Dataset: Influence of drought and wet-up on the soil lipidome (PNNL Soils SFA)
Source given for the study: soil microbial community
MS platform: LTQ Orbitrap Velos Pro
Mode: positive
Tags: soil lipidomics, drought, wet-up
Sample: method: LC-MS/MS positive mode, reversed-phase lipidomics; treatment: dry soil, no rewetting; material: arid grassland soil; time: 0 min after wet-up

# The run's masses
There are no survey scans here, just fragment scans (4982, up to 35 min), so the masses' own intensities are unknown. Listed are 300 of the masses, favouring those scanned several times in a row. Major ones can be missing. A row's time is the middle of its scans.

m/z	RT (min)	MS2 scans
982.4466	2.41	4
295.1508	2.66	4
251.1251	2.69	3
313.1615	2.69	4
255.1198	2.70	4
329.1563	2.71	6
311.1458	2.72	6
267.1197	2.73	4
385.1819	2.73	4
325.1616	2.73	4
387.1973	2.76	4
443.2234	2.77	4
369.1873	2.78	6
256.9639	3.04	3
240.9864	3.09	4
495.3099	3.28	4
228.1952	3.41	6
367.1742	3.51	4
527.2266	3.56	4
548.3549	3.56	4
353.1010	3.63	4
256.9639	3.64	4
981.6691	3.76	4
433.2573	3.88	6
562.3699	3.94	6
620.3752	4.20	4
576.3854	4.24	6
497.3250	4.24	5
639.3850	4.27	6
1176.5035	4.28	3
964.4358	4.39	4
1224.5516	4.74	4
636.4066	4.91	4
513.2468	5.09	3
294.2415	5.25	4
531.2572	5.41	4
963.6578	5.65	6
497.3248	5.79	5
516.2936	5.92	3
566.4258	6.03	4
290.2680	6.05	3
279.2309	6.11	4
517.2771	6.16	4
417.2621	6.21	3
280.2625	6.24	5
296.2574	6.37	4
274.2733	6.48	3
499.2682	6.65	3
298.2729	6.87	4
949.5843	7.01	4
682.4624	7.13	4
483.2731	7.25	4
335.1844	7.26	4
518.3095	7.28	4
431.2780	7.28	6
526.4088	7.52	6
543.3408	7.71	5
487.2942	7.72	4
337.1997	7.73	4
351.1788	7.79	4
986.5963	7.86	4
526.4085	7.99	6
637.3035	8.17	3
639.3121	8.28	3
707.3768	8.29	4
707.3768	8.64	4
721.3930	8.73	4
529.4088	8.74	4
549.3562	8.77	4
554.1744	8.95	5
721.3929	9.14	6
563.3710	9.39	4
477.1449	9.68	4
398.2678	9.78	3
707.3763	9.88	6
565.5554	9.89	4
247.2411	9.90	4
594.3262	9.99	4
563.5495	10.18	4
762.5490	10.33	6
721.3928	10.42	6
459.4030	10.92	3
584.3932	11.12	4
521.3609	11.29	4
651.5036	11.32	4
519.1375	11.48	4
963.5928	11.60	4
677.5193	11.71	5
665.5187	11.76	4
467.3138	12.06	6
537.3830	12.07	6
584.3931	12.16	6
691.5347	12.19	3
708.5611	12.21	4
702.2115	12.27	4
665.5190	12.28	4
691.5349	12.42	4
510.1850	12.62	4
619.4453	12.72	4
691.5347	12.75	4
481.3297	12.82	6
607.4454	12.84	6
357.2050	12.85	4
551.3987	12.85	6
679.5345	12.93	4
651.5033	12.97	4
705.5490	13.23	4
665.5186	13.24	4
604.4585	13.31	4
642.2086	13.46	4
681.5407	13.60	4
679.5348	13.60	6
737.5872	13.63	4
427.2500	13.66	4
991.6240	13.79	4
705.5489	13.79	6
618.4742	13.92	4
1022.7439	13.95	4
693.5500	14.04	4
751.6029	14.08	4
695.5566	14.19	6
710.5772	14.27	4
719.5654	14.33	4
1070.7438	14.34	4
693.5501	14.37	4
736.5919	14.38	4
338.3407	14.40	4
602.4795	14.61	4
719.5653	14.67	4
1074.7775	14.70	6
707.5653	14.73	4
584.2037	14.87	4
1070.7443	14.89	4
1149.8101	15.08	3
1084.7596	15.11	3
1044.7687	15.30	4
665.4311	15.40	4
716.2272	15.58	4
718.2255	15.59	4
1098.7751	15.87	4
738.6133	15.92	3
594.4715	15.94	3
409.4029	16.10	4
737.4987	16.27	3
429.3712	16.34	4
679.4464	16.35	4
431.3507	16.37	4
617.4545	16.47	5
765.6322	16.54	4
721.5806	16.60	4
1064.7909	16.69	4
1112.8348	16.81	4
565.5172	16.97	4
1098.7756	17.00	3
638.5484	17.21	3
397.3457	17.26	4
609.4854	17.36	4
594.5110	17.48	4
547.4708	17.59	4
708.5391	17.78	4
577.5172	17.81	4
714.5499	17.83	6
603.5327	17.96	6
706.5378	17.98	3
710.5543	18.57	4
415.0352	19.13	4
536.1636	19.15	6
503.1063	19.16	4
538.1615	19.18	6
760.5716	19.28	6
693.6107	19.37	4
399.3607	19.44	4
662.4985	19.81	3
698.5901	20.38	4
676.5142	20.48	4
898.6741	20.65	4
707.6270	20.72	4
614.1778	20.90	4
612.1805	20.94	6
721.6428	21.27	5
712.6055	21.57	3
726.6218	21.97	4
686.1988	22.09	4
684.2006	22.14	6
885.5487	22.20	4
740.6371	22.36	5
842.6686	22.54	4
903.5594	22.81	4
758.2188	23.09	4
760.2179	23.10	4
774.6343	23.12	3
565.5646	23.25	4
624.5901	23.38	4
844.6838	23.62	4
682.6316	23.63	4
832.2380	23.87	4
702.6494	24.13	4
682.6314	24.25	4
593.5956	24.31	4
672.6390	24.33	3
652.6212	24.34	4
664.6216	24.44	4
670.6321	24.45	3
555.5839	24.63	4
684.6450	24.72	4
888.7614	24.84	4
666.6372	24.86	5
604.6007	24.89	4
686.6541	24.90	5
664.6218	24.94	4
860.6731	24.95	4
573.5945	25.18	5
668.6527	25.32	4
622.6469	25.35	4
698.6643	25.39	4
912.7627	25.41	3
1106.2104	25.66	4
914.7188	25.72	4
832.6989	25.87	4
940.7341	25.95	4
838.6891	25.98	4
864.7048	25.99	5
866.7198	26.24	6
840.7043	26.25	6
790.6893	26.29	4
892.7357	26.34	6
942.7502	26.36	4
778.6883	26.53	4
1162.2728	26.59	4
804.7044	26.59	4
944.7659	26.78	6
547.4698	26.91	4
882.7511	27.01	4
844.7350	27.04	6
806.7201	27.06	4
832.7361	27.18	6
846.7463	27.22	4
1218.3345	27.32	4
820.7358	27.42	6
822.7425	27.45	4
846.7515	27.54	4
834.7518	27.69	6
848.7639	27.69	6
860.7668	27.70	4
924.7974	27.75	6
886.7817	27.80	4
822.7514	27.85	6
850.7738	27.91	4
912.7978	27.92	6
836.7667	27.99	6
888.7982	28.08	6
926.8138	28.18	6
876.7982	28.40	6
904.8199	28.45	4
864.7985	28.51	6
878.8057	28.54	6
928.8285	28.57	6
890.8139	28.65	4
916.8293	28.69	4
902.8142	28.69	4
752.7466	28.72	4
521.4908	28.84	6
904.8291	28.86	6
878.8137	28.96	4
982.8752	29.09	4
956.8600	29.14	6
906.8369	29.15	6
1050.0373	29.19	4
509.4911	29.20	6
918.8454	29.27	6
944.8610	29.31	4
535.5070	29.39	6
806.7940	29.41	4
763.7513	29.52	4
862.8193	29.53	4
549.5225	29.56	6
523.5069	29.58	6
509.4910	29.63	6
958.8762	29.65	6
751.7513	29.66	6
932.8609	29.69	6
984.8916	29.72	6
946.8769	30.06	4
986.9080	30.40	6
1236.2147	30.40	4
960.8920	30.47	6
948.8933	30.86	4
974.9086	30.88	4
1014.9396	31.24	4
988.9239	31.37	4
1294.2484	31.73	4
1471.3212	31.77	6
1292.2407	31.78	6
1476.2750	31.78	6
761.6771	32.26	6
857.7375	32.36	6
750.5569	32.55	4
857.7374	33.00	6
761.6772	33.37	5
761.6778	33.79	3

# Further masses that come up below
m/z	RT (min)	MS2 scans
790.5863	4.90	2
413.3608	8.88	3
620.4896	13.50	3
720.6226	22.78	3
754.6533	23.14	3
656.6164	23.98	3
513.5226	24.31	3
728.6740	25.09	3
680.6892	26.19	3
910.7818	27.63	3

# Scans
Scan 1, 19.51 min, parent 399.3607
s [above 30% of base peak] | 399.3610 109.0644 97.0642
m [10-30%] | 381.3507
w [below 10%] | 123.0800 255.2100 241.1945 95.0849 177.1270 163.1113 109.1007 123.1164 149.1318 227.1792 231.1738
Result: [M+H]+ of C28H46O; best candidate, uncertain: campest-4-en-3-one, CC(C)C(C)CCC(C)C1CCC2C3CCC4=CC(=O)CCC4(C)C3CCC12C. Estimated probability 0.68. Class: Steroids and steroid derivatives.
Peaks: 95.0849 C7H11+; 97.0642 C6H9O+; 109.0644 C7H9O+; 109.1007 C8H13+; 123.0800 C8H11O+; 123.1164 C9H15+; 149.1318 C11H17+; 163.1113 C11H15O+; 177.1270 C12H17O+; 227.1792 C17H23+; 231.1738 C16H23O+; 241.1945 C18H25+; 255.2100 C19H27+; 381.3507 C28H45+ (H2O lost); 399.3610 precursor
Chance of each structure for C28H46O [M+H]+: campest-4-en-3-one, CC(C)C(C)CCC(C)C1CCC2C3CCC4=CC(=O)CCC4(C)C3CCC12C (68%); CCC(C)CCCC(C)C1CCC2C3CCC4=CC(=O)CCC4(C)C3CCC12C (3%); something else (29%)

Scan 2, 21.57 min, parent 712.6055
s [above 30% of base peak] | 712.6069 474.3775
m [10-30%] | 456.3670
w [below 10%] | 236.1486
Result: [M+H]+ of DGTS 32:0, C42H81NO7 (rule-based lipid annotation).
Peaks: 236.1486 C10H22NO5+; 456.3670 C26H50NO5+; 474.3775 C26H52NO6+; 712.6069 precursor

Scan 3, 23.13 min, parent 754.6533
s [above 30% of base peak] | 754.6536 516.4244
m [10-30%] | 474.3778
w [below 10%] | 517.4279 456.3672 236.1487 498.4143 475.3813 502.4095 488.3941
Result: Level 3: DGTS 35:0 | C45H87NO7 | [M+H]+.
Peaks: 236.1487 C10H22NO5+; 456.3672 C26H50NO5+; 474.3778 C26H52NO6+; 488.3941 C27H54NO6+; 498.4143 C29H56NO5+; 502.4095 C28H56NO6+; 516.4244 C29H58NO6+; 754.6536 precursor

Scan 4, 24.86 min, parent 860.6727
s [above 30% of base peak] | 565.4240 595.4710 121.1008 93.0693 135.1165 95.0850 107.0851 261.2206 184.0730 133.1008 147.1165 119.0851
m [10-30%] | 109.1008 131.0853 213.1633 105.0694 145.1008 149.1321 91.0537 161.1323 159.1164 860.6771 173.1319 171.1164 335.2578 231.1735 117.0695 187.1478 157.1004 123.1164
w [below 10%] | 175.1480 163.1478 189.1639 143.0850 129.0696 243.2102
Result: triacylglycerol; TG 52:10; C55H86O6; [M+NH4]+.
Peaks: 91.0537 C7H7+; 93.0693 C7H9+; 95.0850 C7H11+; 105.0694 C8H9+; 107.0851 C8H11+; 109.1008 C8H13+; 117.0695 C9H9+; 119.0851 C9H11+; 121.1008 C9H13+; 123.1164 C9H15+; 129.0696 C10H9+; 131.0853 C10H11+; 133.1008 C10H13+; 135.1165 C10H15+; 143.0850 C11H11+; 145.1008 C11H13+; 147.1165 C11H15+; 149.1321 C11H17+; 157.1004 C12H13+; 159.1164 C12H15+; 161.1323 C12H17+; 163.1478 C12H19+; 171.1164 C13H15+; 173.1319 C13H17+; 175.1480 C13H19+; 187.1478 C14H19+; 189.1639 C14H21+; 213.1633 C16H21+; 231.1735 C16H23O+; 243.2102 C18H27+; 261.2206 C18H29O+; 335.2578 C21H35O3+; 565.4240 C37H57O4+; 595.4710 C39H63O4+; 860.6771 precursor

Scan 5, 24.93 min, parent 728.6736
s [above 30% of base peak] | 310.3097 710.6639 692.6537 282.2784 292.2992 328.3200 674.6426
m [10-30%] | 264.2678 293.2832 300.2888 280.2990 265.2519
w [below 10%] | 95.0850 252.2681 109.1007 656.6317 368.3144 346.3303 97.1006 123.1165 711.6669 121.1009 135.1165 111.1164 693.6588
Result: Tentatively the lipid Cer 44:0;O5 (C44H89NO6, [M+H]+). Estimated probability 0.56.
Peaks: 95.0850 C7H11+; 97.1006 C7H13+; 109.1007 C8H13+; 111.1164 C8H15+; 121.1009 C9H13+; 123.1165 C9H15+; 135.1165 C10H15+; 252.2681 C17H34N+; 264.2678 C18H34N+; 265.2519 C18H33O+; 280.2990 C19H38N+; 282.2784 C18H36NO+; 292.2992 C20H38N+; 293.2832 C20H37O+; 300.2888 C18H38NO2+; 310.3097 C20H40NO+; 328.3200 C20H42NO2+; 346.3303 C20H44NO3+; 368.3144 C22H42NO3+; 656.6317 C44H82NO2+; 674.6426 C44H84NO3+ (3 H2O lost); 692.6537 C44H86NO4+ (2 H2O lost); 710.6639 C44H88NO5+ (H2O lost)

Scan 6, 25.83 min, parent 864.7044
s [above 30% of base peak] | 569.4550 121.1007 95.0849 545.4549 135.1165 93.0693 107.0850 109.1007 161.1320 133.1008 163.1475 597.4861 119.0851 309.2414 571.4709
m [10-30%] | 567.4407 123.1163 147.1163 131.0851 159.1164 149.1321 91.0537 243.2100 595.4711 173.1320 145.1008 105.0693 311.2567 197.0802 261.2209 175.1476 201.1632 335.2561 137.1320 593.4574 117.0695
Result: [M+NH4]+ of TG 52:8, C55H90O6 (rule-based lipid annotation).
Peaks: 91.0537 C7H7+; 93.0693 C7H9+; 95.0849 C7H11+; 105.0693 C8H9+; 107.0850 C8H11+; 109.1007 C8H13+; 117.0695 C9H9+; 119.0851 C9H11+; 121.1007 C9H13+; 123.1163 C9H15+; 131.0851 C10H11+; 133.1008 C10H13+; 135.1165 C10H15+; 137.1320 C10H17+; 145.1008 C11H13+; 147.1163 C11H15+; 149.1321 C11H17+; 159.1164 C12H15+; 161.1320 C12H17+; 163.1475 C12H19+; 173.1320 C13H17+; 175.1476 C13H19+; 197.0802 C10H13O4+; 201.1632 C15H21+; 243.2100 C18H27+; 261.2209 C18H29O+; 309.2414 C19H33O3+; 311.2567 C19H35O3+; 335.2561 C21H35O3+; 545.4549 C35H61O4+; 567.4407 C37H59O4+; 569.4550 C37H61O4+; 571.4709 C37H63O4+; 595.4711 C39H63O4+; 597.4861 C39H65O4+

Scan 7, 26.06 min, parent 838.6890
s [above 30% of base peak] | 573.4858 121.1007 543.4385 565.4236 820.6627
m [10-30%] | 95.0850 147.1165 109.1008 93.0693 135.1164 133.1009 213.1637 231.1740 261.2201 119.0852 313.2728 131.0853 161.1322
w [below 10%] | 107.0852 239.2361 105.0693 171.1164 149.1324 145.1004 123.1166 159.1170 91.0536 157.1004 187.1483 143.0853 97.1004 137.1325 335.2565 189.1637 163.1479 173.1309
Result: triacylglycerol; TG 50:7; C53H88O6; [M+NH4]+.
Peaks: 91.0536 C7H7+; 93.0693 C7H9+; 95.0850 C7H11+; 97.1004 C7H13+; 105.0693 C8H9+; 107.0852 C8H11+; 109.1008 C8H13+; 119.0852 C9H11+; 121.1007 C9H13+; 123.1166 C9H15+; 131.0853 C10H11+; 133.1009 C10H13+; 135.1164 C10H15+; 137.1325 C10H17+; 143.0853 C11H11+; 145.1004 C11H13+; 147.1165 C11H15+; 149.1324 C11H17+; 157.1004 C12H13+; 159.1170 C12H15+; 161.1322 C12H17+; 163.1479 C12H19+; 171.1164 C13H15+; 187.1483 C14H19+; 189.1637 C14H21+; 213.1637 C16H21+; 231.1740 C16H23O+; 239.2361 C16H31O+; 261.2201 C18H29O+; 313.2728 C19H37O3+; 335.2565 C21H35O3+; 543.4385 C35H59O4+; 565.4236 C37H57O4+; 573.4858 C37H65O4+

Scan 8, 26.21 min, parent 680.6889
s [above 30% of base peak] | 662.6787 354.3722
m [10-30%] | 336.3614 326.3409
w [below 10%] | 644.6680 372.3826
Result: Probably Cer 44:0;O2, C44H89NO3, as [M+H]+. Estimated probability 0.87.
Peaks: 326.3409 C21H44NO+; 336.3614 C23H46N+; 354.3722 C23H48NO+; 372.3826 C23H50NO2+; 644.6680 C44H86NO+ (2 H2O lost); 662.6787 C44H88NO2+ (H2O lost)

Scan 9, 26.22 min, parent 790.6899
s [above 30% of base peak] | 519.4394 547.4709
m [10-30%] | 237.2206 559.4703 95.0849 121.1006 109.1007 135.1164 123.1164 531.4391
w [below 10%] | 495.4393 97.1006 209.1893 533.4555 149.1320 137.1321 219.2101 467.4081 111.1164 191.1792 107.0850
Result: Level 3: TG 46:3 | C49H88O6 | [M+NH4]+.
Peaks: 95.0849 C7H11+; 97.1006 C7H13+; 107.0850 C8H11+; 109.1007 C8H13+; 111.1164 C8H15+; 121.1006 C9H13+; 123.1164 C9H15+; 135.1164 C10H15+; 137.1321 C10H17+; 149.1320 C11H17+; 191.1792 C14H23+; 209.1893 C14H25O+; 219.2101 C16H27+; 237.2206 C16H29O+; 467.4081 C29H55O4+; 495.4393 C31H59O4+; 519.4394 C33H59O4+; 531.4391 C34H59O4+; 533.4555 C34H61O4+; 547.4709 C35H63O4+; 559.4703 C36H63O4+

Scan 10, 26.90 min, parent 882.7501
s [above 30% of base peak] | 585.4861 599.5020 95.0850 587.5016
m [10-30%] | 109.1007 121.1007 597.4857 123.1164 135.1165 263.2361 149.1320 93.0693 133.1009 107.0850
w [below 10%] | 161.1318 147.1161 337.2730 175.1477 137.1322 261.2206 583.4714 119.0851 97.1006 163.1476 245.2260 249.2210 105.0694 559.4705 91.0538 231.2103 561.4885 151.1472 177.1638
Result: Level 3: TG 53:6 | C56H96O6 | [M+NH4]+.
Peaks: 91.0538 C7H7+; 93.0693 C7H9+; 95.0850 C7H11+; 97.1006 C7H13+; 105.0694 C8H9+; 107.0850 C8H11+; 109.1007 C8H13+; 119.0851 C9H11+; 121.1007 C9H13+; 123.1164 C9H15+; 133.1009 C10H13+; 135.1165 C10H15+; 137.1322 C10H17+; 147.1161 C11H15+; 149.1320 C11H17+; 151.1472 C11H19+; 161.1318 C12H17+; 163.1476 C12H19+; 175.1477 C13H19+; 177.1638 C13H21+; 231.2103 C17H27+; 245.2260 C18H29+; 249.2210 C17H29O+; 261.2206 C18H29O+; 263.2361 C18H31O+; 337.2730 C21H37O3+; 559.4705 C36H63O4+; 583.4714 C38H63O4+; 585.4861 C38H65O4+; 587.5016 C38H67O4+; 597.4857 C39H65O4+; 599.5020 C39H67O4+

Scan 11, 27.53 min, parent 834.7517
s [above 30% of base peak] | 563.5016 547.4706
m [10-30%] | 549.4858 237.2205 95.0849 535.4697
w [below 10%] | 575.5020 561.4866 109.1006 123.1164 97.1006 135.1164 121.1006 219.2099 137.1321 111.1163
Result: [M+NH4]+ of TG 49:2, C52H96O6 (rule-based lipid annotation).
Peaks: 95.0849 C7H11+; 97.1006 C7H13+; 109.1006 C8H13+; 111.1163 C8H15+; 121.1006 C9H13+; 123.1164 C9H15+; 135.1164 C10H15+; 137.1321 C10H17+; 219.2099 C16H27+; 237.2205 C16H29O+; 535.4697 C34H63O4+; 547.4706 C35H63O4+; 549.4858 C35H65O4+; 561.4866 C36H65O4+; 563.5016 C36H67O4+; 575.5020 C37H67O4+

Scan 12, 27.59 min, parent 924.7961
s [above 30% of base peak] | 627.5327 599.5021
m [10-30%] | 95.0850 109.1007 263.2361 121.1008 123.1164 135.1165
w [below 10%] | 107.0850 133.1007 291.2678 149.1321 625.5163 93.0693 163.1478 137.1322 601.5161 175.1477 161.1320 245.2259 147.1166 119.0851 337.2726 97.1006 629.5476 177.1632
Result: Lipid: TG 56:6 (C59H102O6, [M+NH4]+).
Peaks: 93.0693 C7H9+; 95.0850 C7H11+; 97.1006 C7H13+; 107.0850 C8H11+; 109.1007 C8H13+; 119.0851 C9H11+; 121.1008 C9H13+; 123.1164 C9H15+; 133.1007 C10H13+; 135.1165 C10H15+; 137.1322 C10H17+; 147.1166 C11H15+; 149.1321 C11H17+; 161.1320 C12H17+; 163.1478 C12H19+; 175.1477 C13H19+; 177.1632 C13H21+; 245.2259 C18H29+; 263.2361 C18H31O+; 291.2678 C20H35O+; 337.2726 C21H37O3+; 599.5021 C39H67O4+; 601.5161 C39H69O4+; 625.5163 C41H69O4+; 627.5327 C41H71O4+; 629.5476 C41H73O4+

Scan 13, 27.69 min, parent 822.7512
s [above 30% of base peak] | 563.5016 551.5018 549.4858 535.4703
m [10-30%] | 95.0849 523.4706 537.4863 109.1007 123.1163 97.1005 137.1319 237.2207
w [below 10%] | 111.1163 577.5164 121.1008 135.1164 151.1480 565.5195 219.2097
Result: triacylglycerol; TG 48:1; C51H96O6; [M+NH4]+.
Peaks: 95.0849 C7H11+; 97.1005 C7H13+; 109.1007 C8H13+; 111.1163 C8H15+; 121.1008 C9H13+; 123.1163 C9H15+; 135.1164 C10H15+; 137.1319 C10H17+; 151.1480 C11H19+; 219.2097 C16H27+; 237.2207 C16H29O+; 523.4706 C33H63O4+; 535.4703 C34H63O4+; 537.4863 C34H65O4+; 549.4858 C35H65O4+; 551.5018 C35H67O4+; 563.5016 C36H67O4+; 565.5195 C36H69O4+; 577.5164 C37H69O4+

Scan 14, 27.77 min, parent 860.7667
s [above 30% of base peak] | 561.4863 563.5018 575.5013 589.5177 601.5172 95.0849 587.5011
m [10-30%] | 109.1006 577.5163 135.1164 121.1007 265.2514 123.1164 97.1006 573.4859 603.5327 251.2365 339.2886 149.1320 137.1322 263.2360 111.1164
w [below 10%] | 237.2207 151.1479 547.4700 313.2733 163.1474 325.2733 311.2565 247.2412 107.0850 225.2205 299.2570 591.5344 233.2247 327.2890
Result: [M+NH4]+ of TG 51:3, C54H98O6 (rule-based lipid annotation). Only the total of carbons and double bonds is known.
Peaks: 95.0849 C7H11+; 97.1006 C7H13+; 107.0850 C8H11+; 109.1006 C8H13+; 111.1164 C8H15+; 121.1007 C9H13+; 123.1164 C9H15+; 135.1164 C10H15+; 137.1322 C10H17+; 149.1320 C11H17+; 151.1479 C11H19+; 163.1474 C12H19+; 225.2205 C15H29O+; 233.2247 C17H29+; 237.2207 C16H29O+; 247.2412 C18H31+; 251.2365 C17H31O+; 263.2360 C18H31O+; 265.2514 C18H33O+; 299.2570 C18H35O3+; 311.2565 C19H35O3+; 313.2733 C19H37O3+; 325.2733 C20H37O3+; 327.2890 C20H39O3+; 339.2886 C21H39O3+; 547.4700 C35H63O4+; 561.4863 C36H65O4+; 563.5018 C36H67O4+; 573.4859 C37H65O4+; 575.5013 C37H67O4+; 577.5163 C37H69O4+; 587.5011 C38H67O4+; 589.5177 C38H69O4+; 591.5344 C38H71O4+; 601.5172 C39H69O4+; 603.5327 C39H71O4+

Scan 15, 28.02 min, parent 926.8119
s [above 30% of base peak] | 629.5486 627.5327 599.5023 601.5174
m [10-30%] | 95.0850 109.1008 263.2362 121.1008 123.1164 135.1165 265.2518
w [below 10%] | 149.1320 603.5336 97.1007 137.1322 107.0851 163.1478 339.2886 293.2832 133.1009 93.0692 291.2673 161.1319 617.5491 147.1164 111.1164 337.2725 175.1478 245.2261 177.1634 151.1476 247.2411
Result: Lipid: TG 56:5 (C59H104O6, [M+NH4]+).
Peaks: 93.0692 C7H9+; 95.0850 C7H11+; 97.1007 C7H13+; 107.0851 C8H11+; 109.1008 C8H13+; 111.1164 C8H15+; 121.1008 C9H13+; 123.1164 C9H15+; 133.1009 C10H13+; 135.1165 C10H15+; 137.1322 C10H17+; 147.1164 C11H15+; 149.1320 C11H17+; 151.1476 C11H19+; 161.1319 C12H17+; 163.1478 C12H19+; 175.1478 C13H19+; 177.1634 C13H21+; 245.2261 C18H29+; 247.2411 C18H31+; 263.2362 C18H31O+; 265.2518 C18H33O+; 291.2673 C20H35O+; 293.2832 C20H37O+; 337.2725 C21H37O3+; 339.2886 C21H39O3+; 599.5023 C39H67O4+; 601.5174 C39H69O4+; 603.5336 C39H71O4+; 617.5491 C40H73O4+; 627.5327 C41H71O4+; 629.5486 C41H73O4+

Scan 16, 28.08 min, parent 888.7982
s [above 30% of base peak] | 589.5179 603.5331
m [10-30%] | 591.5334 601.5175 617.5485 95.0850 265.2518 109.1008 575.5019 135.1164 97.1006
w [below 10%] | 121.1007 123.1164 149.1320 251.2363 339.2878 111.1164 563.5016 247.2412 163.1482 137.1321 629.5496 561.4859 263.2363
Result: Lipid: TG 53:3 (C56H102O6, [M+NH4]+).
Peaks: 95.0850 C7H11+; 97.1006 C7H13+; 109.1008 C8H13+; 111.1164 C8H15+; 121.1007 C9H13+; 123.1164 C9H15+; 135.1164 C10H15+; 137.1321 C10H17+; 149.1320 C11H17+; 163.1482 C12H19+; 247.2412 C18H31+; 251.2363 C17H31O+; 263.2363 C18H31O+; 265.2518 C18H33O+; 339.2878 C21H39O3+; 561.4859 C36H65O4+; 563.5016 C36H67O4+; 575.5019 C37H67O4+; 589.5179 C38H69O4+; 591.5334 C38H71O4+; 601.5175 C39H69O4+; 603.5331 C39H71O4+; 617.5485 C40H73O4+; 629.5496 C41H73O4+

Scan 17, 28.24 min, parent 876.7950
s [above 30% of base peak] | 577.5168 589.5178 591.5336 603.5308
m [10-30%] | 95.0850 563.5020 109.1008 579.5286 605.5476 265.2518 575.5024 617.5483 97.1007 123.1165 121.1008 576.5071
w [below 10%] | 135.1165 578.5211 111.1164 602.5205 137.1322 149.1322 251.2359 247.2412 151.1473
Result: Lipid: TG 52:2 (C55H102O6, [M+NH4]+).
Peaks: 95.0850 C7H11+; 97.1007 C7H13+; 109.1008 C8H13+; 111.1164 C8H15+; 121.1008 C9H13+; 123.1165 C9H15+; 135.1165 C10H15+; 137.1322 C10H17+; 149.1322 C11H17+; 151.1473 C11H19+; 247.2412 C18H31+; 251.2359 C17H31O+; 265.2518 C18H33O+; 563.5020 C36H67O4+; 575.5024 C37H67O4+; 576.5071 C37H68O4+•; 577.5168 C37H69O4+; 589.5178 C38H69O4+; 591.5336 C38H71O4+; 603.5308 C39H71O4+; 605.5476 C39H73O4+; 617.5483 C40H73O4+

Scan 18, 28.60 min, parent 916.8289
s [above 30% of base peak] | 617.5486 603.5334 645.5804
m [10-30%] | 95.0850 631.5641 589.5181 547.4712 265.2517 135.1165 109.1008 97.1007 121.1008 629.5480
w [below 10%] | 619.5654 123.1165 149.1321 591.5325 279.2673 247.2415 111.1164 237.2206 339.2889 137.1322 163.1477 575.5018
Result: Lipid: TG 55:3 (C58H106O6, [M+NH4]+).
Peaks: 95.0850 C7H11+; 97.1007 C7H13+; 109.1008 C8H13+; 111.1164 C8H15+; 121.1008 C9H13+; 123.1165 C9H15+; 135.1165 C10H15+; 137.1322 C10H17+; 149.1321 C11H17+; 163.1477 C12H19+; 237.2206 C16H29O+; 247.2415 C18H31+; 265.2517 C18H33O+; 279.2673 C19H35O+; 339.2889 C21H39O3+; 547.4712 C35H63O4+; 575.5018 C37H67O4+; 589.5181 C38H69O4+; 591.5325 C38H71O4+; 603.5334 C39H71O4+; 617.5486 C40H73O4+; 619.5654 C40H75O4+; 629.5480 C41H73O4+; 631.5641 C41H75O4+; 645.5804 C42H77O4+

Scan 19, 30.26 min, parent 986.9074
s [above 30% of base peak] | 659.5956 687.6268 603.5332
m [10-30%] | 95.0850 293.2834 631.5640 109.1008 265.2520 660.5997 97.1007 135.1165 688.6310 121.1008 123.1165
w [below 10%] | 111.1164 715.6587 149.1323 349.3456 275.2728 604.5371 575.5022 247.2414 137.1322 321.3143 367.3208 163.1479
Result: Level 3: TG 60:3 | C63H116O6 | [M+NH4]+. Sum composition; the individual chains are not resolved.
Peaks: 95.0850 C7H11+; 97.1007 C7H13+; 109.1008 C8H13+; 111.1164 C8H15+; 121.1008 C9H13+; 123.1165 C9H15+; 135.1165 C10H15+; 137.1322 C10H17+; 149.1323 C11H17+; 163.1479 C12H19+; 247.2414 C18H31+; 265.2520 C18H33O+; 275.2728 C20H35+; 293.2834 C20H37O+; 321.3143 C22H41O+; 349.3456 C24H45O+; 367.3208 C23H43O3+; 575.5022 C37H67O4+; 603.5332 C39H71O4+; 631.5640 C41H75O4+; 659.5956 C43H79O4+; 687.6268 C45H83O4+; 715.6587 C47H87O4+

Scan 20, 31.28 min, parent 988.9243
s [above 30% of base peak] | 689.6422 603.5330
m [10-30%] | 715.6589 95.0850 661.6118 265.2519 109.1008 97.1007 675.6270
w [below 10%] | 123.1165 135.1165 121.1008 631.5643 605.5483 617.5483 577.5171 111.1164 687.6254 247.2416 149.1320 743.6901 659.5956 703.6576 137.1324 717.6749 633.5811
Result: [M+NH4]+ of TG 60:2, C63H118O6 (rule-based lipid annotation).
Peaks: 95.0850 C7H11+; 97.1007 C7H13+; 109.1008 C8H13+; 111.1164 C8H15+; 121.1008 C9H13+; 123.1165 C9H15+; 135.1165 C10H15+; 137.1324 C10H17+; 149.1320 C11H17+; 247.2416 C18H31+; 265.2519 C18H33O+; 577.5171 C37H69O4+; 603.5330 C39H71O4+; 605.5483 C39H73O4+; 617.5483 C40H73O4+; 631.5643 C41H75O4+; 633.5811 C41H77O4+; 659.5956 C43H79O4+; 661.6118 C43H81O4+; 675.6270 C44H83O4+; 687.6254 C45H83O4+; 689.6422 C45H85O4+; 703.6576 C46H87O4+; 715.6589 C47H87O4+; 717.6749 C47H89O4+; 743.6901 C49H91O4+

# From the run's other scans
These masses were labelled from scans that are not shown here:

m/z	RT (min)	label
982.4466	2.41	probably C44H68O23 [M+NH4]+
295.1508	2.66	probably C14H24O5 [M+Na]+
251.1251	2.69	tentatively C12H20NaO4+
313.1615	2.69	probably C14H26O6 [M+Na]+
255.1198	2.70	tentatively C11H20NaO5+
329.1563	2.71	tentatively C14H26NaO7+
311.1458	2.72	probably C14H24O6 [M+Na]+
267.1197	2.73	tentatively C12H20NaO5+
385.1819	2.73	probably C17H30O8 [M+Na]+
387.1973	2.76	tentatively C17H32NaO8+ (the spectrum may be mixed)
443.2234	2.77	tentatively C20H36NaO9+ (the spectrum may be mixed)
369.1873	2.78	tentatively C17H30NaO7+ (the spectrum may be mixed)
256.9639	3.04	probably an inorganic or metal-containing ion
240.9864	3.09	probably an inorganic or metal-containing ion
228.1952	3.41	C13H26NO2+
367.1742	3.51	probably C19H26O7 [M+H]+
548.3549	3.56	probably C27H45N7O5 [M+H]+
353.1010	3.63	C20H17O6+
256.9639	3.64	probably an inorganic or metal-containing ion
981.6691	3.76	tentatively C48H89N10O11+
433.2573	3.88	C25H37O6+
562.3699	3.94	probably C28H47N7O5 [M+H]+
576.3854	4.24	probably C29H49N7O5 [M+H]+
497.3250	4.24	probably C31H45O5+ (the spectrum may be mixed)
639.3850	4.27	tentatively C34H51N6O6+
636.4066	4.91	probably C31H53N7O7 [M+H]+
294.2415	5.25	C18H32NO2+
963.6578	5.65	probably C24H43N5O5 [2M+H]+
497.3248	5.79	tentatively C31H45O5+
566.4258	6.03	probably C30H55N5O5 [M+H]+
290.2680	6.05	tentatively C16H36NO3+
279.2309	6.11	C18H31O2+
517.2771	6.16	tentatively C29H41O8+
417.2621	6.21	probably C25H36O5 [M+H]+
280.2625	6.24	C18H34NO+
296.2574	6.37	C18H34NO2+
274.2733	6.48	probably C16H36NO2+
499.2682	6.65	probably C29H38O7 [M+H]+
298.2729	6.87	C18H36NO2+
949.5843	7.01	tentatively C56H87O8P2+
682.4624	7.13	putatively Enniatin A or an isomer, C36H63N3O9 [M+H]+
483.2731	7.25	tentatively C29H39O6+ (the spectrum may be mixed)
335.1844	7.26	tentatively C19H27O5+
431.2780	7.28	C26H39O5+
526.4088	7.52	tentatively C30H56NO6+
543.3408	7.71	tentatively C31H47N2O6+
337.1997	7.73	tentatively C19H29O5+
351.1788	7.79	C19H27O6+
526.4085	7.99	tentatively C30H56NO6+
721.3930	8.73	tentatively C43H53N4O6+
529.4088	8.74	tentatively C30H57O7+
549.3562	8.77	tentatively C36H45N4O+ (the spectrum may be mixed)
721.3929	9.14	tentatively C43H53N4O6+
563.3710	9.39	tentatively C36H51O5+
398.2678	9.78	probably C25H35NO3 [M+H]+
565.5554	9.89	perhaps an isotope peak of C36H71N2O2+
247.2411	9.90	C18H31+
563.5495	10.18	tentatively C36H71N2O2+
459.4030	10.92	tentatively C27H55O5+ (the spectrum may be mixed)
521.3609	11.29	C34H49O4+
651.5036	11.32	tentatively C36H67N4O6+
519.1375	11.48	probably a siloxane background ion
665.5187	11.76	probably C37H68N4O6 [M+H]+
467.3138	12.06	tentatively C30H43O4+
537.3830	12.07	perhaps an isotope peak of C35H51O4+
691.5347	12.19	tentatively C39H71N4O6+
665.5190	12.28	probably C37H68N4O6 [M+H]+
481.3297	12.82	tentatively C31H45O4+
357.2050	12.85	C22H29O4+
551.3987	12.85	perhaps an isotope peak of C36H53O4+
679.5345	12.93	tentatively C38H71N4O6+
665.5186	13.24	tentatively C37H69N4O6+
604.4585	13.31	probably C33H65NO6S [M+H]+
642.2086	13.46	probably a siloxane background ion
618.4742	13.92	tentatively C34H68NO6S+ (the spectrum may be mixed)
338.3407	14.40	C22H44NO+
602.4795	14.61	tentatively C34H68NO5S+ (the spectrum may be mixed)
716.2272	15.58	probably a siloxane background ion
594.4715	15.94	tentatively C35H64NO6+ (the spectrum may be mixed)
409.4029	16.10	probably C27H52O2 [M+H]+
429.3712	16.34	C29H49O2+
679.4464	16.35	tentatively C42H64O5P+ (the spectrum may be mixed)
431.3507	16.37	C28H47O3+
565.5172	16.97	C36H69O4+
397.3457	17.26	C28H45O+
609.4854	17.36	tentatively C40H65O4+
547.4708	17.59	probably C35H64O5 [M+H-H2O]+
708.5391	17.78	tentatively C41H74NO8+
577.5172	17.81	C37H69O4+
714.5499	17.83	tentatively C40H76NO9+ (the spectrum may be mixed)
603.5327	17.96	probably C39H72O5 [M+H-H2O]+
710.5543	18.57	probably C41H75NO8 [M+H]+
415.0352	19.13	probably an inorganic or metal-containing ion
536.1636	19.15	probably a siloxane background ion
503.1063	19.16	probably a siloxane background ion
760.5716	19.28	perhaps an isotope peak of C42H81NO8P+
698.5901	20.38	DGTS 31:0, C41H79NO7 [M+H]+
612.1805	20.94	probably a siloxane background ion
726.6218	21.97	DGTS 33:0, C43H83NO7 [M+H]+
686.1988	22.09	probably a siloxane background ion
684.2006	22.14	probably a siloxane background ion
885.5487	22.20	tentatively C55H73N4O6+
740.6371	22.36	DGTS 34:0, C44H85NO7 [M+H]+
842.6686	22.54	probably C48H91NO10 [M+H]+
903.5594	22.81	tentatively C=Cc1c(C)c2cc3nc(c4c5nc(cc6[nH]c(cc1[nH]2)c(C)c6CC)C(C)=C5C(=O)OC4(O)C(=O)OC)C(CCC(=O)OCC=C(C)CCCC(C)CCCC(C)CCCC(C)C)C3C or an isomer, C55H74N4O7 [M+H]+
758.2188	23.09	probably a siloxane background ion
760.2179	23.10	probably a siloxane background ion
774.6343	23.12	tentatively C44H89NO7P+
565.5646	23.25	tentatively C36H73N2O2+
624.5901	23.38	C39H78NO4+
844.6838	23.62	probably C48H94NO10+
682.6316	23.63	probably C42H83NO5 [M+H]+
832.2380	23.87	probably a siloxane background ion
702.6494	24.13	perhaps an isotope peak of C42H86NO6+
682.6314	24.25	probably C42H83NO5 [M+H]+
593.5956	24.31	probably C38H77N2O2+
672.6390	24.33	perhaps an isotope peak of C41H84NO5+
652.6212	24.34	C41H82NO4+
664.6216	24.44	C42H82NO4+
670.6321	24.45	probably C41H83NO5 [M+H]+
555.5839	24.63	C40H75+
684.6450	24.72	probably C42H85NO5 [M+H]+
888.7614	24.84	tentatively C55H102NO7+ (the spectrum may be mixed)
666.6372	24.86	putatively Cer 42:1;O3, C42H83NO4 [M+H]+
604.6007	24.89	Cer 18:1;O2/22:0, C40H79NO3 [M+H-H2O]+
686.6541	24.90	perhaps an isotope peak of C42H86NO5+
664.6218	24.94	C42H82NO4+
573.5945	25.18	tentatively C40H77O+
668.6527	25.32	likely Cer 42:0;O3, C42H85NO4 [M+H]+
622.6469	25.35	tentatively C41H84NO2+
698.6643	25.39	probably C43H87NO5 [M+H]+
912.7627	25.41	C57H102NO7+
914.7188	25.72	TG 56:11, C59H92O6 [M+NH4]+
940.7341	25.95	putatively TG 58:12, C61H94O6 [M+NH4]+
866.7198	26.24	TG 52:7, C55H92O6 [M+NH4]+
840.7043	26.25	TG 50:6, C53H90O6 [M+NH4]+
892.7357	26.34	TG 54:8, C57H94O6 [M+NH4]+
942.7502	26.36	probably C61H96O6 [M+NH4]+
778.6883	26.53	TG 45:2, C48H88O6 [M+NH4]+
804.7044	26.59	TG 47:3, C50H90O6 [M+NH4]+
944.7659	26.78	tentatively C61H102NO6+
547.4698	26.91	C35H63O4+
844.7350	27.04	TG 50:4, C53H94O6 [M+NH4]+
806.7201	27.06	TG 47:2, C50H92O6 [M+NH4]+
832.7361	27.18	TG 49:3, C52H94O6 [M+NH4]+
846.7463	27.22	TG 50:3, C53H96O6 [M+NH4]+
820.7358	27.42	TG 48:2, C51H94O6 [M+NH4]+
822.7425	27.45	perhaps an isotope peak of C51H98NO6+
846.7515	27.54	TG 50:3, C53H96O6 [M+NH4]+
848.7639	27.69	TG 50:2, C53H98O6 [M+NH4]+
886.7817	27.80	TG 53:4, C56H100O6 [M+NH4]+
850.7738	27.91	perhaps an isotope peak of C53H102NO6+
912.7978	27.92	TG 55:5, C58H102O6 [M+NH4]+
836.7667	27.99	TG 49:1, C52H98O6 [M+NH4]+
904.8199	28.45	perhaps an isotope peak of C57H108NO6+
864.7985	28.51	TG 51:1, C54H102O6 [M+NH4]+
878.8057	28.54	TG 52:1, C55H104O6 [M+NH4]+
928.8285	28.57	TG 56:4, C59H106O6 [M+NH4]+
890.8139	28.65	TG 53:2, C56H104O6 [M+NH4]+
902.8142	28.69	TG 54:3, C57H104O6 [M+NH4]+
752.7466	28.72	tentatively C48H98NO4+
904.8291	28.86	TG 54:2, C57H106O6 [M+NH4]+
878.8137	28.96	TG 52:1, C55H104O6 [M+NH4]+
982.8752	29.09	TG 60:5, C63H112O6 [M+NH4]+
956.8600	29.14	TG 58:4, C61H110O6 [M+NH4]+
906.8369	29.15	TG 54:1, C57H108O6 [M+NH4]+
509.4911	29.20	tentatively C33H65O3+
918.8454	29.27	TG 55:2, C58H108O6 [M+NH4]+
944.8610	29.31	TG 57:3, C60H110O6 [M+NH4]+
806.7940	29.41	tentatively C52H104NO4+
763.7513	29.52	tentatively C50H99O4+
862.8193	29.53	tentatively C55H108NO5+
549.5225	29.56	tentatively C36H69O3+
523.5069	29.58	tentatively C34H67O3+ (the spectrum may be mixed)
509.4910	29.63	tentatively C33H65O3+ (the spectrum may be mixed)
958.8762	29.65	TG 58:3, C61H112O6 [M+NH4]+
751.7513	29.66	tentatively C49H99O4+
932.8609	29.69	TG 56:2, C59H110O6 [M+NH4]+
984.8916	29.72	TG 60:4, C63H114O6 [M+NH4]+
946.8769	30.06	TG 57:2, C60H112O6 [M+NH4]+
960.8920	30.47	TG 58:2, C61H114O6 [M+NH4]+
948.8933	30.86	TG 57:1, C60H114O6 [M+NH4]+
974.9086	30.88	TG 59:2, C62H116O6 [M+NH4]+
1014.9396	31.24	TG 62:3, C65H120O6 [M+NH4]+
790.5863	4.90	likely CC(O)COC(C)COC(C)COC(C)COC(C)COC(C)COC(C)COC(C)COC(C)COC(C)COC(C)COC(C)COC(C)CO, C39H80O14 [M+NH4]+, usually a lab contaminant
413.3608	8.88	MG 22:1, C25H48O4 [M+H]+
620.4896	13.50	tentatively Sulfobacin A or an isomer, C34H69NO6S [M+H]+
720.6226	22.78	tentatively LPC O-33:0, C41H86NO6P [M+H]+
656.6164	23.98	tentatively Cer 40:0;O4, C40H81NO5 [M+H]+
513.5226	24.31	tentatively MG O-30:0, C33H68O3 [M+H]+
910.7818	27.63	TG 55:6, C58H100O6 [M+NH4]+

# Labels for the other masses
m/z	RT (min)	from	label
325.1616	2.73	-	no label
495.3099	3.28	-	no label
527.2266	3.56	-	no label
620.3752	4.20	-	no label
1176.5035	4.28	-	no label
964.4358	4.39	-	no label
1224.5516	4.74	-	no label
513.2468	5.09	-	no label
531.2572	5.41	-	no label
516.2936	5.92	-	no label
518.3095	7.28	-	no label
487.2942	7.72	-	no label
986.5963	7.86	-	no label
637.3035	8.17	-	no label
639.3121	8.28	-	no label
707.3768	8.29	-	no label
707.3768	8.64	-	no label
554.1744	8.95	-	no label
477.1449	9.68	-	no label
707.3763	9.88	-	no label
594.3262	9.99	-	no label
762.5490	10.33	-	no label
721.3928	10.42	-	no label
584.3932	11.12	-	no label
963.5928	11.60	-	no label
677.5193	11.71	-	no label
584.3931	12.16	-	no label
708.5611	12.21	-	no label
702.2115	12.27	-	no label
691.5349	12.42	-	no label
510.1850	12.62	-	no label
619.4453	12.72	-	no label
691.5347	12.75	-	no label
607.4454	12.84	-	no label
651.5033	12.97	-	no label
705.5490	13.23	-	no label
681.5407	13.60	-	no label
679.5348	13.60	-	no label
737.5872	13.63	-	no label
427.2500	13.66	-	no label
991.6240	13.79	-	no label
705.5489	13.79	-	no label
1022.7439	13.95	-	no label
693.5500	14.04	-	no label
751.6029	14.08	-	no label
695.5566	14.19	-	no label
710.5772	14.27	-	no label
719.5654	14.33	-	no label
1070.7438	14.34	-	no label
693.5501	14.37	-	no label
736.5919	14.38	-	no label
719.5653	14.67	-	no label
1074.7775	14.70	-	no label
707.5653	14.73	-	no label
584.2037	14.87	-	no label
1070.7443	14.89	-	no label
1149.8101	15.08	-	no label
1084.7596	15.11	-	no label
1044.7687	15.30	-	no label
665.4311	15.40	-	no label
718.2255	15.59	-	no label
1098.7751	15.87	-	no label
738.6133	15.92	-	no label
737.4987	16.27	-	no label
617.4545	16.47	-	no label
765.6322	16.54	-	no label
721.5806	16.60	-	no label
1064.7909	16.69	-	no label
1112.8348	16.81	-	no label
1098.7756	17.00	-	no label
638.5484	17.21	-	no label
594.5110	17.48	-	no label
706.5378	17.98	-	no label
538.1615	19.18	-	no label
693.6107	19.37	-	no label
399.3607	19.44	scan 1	tentatively campest-4-en-3-one, C28H46O [M+H]+
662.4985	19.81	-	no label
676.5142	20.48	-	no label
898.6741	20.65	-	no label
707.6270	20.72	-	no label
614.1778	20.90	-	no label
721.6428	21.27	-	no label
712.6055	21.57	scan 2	DGTS 32:0, C42H81NO7 [M+H]+
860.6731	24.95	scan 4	TG 52:10, C55H86O6 [M+NH4]+
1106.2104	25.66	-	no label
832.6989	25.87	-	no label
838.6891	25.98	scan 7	TG 50:7, C53H88O6 [M+NH4]+
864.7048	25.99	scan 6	TG 52:8, C55H90O6 [M+NH4]+
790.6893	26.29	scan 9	TG 46:3, C49H88O6 [M+NH4]+
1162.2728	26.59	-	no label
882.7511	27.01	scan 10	TG 53:6, C56H96O6 [M+NH4]+
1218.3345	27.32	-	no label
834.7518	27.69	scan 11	TG 49:2, C52H96O6 [M+NH4]+
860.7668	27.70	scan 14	TG 51:3, C54H98O6 [M+NH4]+
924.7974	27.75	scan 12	TG 56:6, C59H102O6 [M+NH4]+
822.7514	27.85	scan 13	TG 48:1, C51H96O6 [M+NH4]+
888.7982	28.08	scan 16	TG 53:3, C56H102O6 [M+NH4]+
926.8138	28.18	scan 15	TG 56:5, C59H104O6 [M+NH4]+
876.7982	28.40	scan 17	TG 52:2, C55H102O6 [M+NH4]+
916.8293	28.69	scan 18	TG 55:3, C58H106O6 [M+NH4]+
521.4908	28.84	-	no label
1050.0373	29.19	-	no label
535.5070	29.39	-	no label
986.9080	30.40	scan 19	TG 60:3, C63H116O6 [M+NH4]+
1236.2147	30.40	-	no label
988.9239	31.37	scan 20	TG 60:2, C63H118O6 [M+NH4]+
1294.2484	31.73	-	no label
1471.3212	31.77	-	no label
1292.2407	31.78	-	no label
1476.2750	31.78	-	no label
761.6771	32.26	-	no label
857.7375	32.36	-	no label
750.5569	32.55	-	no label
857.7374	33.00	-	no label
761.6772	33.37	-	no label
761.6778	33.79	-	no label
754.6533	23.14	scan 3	DGTS 35:0, C45H87NO7 [M+H]+
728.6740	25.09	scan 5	tentatively Cer 44:0;O5, C44H89NO6 [M+H]+
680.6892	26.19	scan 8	likely Cer 44:0;O2, C44H89NO3 [M+H]+

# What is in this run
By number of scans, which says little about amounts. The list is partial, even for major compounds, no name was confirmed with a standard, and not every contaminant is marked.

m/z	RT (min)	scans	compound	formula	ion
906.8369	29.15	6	TG 54:1	C57H108O6	[M+NH4]+
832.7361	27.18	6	TG 49:3	C52H94O6	[M+NH4]+
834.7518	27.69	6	TG 49:2	C52H96O6	[M+NH4]+
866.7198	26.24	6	TG 52:7	C55H92O6	[M+NH4]+
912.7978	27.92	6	TG 55:5	C58H102O6	[M+NH4]+
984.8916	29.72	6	TG 60:4	C63H114O6	[M+NH4]+
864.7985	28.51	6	TG 51:1	C54H102O6	[M+NH4]+
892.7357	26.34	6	TG 54:8	C57H94O6	[M+NH4]+
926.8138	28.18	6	TG 56:5	C59H104O6	[M+NH4]+
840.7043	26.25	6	TG 50:6	C53H90O6	[M+NH4]+
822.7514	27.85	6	TG 48:1	C51H96O6	[M+NH4]+
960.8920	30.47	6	TG 58:2	C61H114O6	[M+NH4]+
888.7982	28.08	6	TG 53:3	C56H102O6	[M+NH4]+
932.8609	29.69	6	TG 56:2	C59H110O6	[M+NH4]+
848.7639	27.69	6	TG 50:2	C53H98O6	[M+NH4]+
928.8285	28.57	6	TG 56:4	C59H106O6	[M+NH4]+
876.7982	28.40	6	TG 52:2	C55H102O6	[M+NH4]+
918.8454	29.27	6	TG 55:2	C58H108O6	[M+NH4]+
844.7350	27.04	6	TG 50:4	C53H94O6	[M+NH4]+
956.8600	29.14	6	TG 58:4	C61H110O6	[M+NH4]+
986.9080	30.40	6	TG 60:3	C63H116O6	[M+NH4]+
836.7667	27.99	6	TG 49:1	C52H98O6	[M+NH4]+
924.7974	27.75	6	TG 56:6	C59H102O6	[M+NH4]+
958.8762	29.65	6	TG 58:3	C61H112O6	[M+NH4]+
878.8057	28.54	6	TG 52:1	C55H104O6	[M+NH4]+
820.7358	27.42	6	TG 48:2	C51H94O6	[M+NH4]+
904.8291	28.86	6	TG 54:2	C57H106O6	[M+NH4]+
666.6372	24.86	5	putatively Cer 42:1;O3	C42H83NO4	[M+H]+
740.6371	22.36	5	DGTS 34:0	C44H85NO7	[M+H]+
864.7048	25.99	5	TG 52:8	C55H90O6	[M+NH4]+
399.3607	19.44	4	tentatively campest-4-en-3-one	C28H46O	[M+H]+
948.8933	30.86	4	TG 57:1	C60H114O6	[M+NH4]+
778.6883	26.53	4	TG 45:2	C48H88O6	[M+NH4]+
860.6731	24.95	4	TG 52:10	C55H86O6	[M+NH4]+
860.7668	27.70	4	TG 51:3	C54H98O6	[M+NH4]+
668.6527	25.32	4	likely Cer 42:0;O3	C42H85NO4	[M+H]+
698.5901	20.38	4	DGTS 31:0	C41H79NO7	[M+H]+
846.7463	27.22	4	TG 50:3	C53H96O6	[M+NH4]+
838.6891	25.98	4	TG 50:7	C53H88O6	[M+NH4]+
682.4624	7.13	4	putatively Enniatin A or an isomer	C36H63N3O9	[M+H]+
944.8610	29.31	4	TG 57:3	C60H110O6	[M+NH4]+
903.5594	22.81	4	tentatively C=Cc1c(C)c2cc3nc(c4c5nc(cc6[nH]c(cc1[nH]2)c(C)c6CC)C(C)=C5C(=O)OC4(O)C(=O)OC)C(CCC(=O)OCC=C(C)CCCC(C)CCCC(C)CCCC(C)C)C3C or an isomer	C55H74N4O7	[M+H]+
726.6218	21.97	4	DGTS 33:0	C43H83NO7	[M+H]+
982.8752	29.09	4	TG 60:5	C63H112O6	[M+NH4]+
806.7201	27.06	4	TG 47:2	C50H92O6	[M+NH4]+
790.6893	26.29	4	TG 46:3	C49H88O6	[M+NH4]+
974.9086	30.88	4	TG 59:2	C62H116O6	[M+NH4]+
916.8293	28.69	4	TG 55:3	C58H106O6	[M+NH4]+
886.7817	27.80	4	TG 53:4	C56H100O6	[M+NH4]+
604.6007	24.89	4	Cer 18:1;O2/22:0	C40H79NO3	[M+H-H2O]+
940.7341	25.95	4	putatively TG 58:12	C61H94O6	[M+NH4]+
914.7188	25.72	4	TG 56:11	C59H92O6	[M+NH4]+
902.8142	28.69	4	TG 54:3	C57H104O6	[M+NH4]+
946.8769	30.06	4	TG 57:2	C60H112O6	[M+NH4]+
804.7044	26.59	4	TG 47:3	C50H90O6	[M+NH4]+
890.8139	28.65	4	TG 53:2	C56H104O6	[M+NH4]+
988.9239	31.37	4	TG 60:2	C63H118O6	[M+NH4]+
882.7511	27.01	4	TG 53:6	C56H96O6	[M+NH4]+
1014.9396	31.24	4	TG 62:3	C65H120O6	[M+NH4]+
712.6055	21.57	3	DGTS 32:0	C42H81NO7	[M+H]+
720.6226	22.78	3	tentatively LPC O-33:0	C41H86NO6P	[M+H]+
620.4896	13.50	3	tentatively Sulfobacin A or an isomer	C34H69NO6S	[M+H]+
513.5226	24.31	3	tentatively MG O-30:0	C33H68O3	[M+H]+
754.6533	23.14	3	DGTS 35:0	C45H87NO7	[M+H]+
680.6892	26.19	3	likely Cer 44:0;O2	C44H89NO3	[M+H]+
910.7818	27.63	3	TG 55:6	C58H100O6	[M+NH4]+
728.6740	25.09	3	tentatively Cer 44:0;O5	C44H89NO6	[M+H]+
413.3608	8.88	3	MG 22:1	C25H48O4	[M+H]+
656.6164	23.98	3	tentatively Cer 40:0;O4	C40H81NO5	[M+H]+
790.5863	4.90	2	likely CC(O)COC(C)COC(C)COC(C)COC(C)COC(C)COC(C)COC(C)COC(C)COC(C)COC(C)COC(C)COC(C)CO, usually a lab contaminant	C39H80O14	[M+NH4]+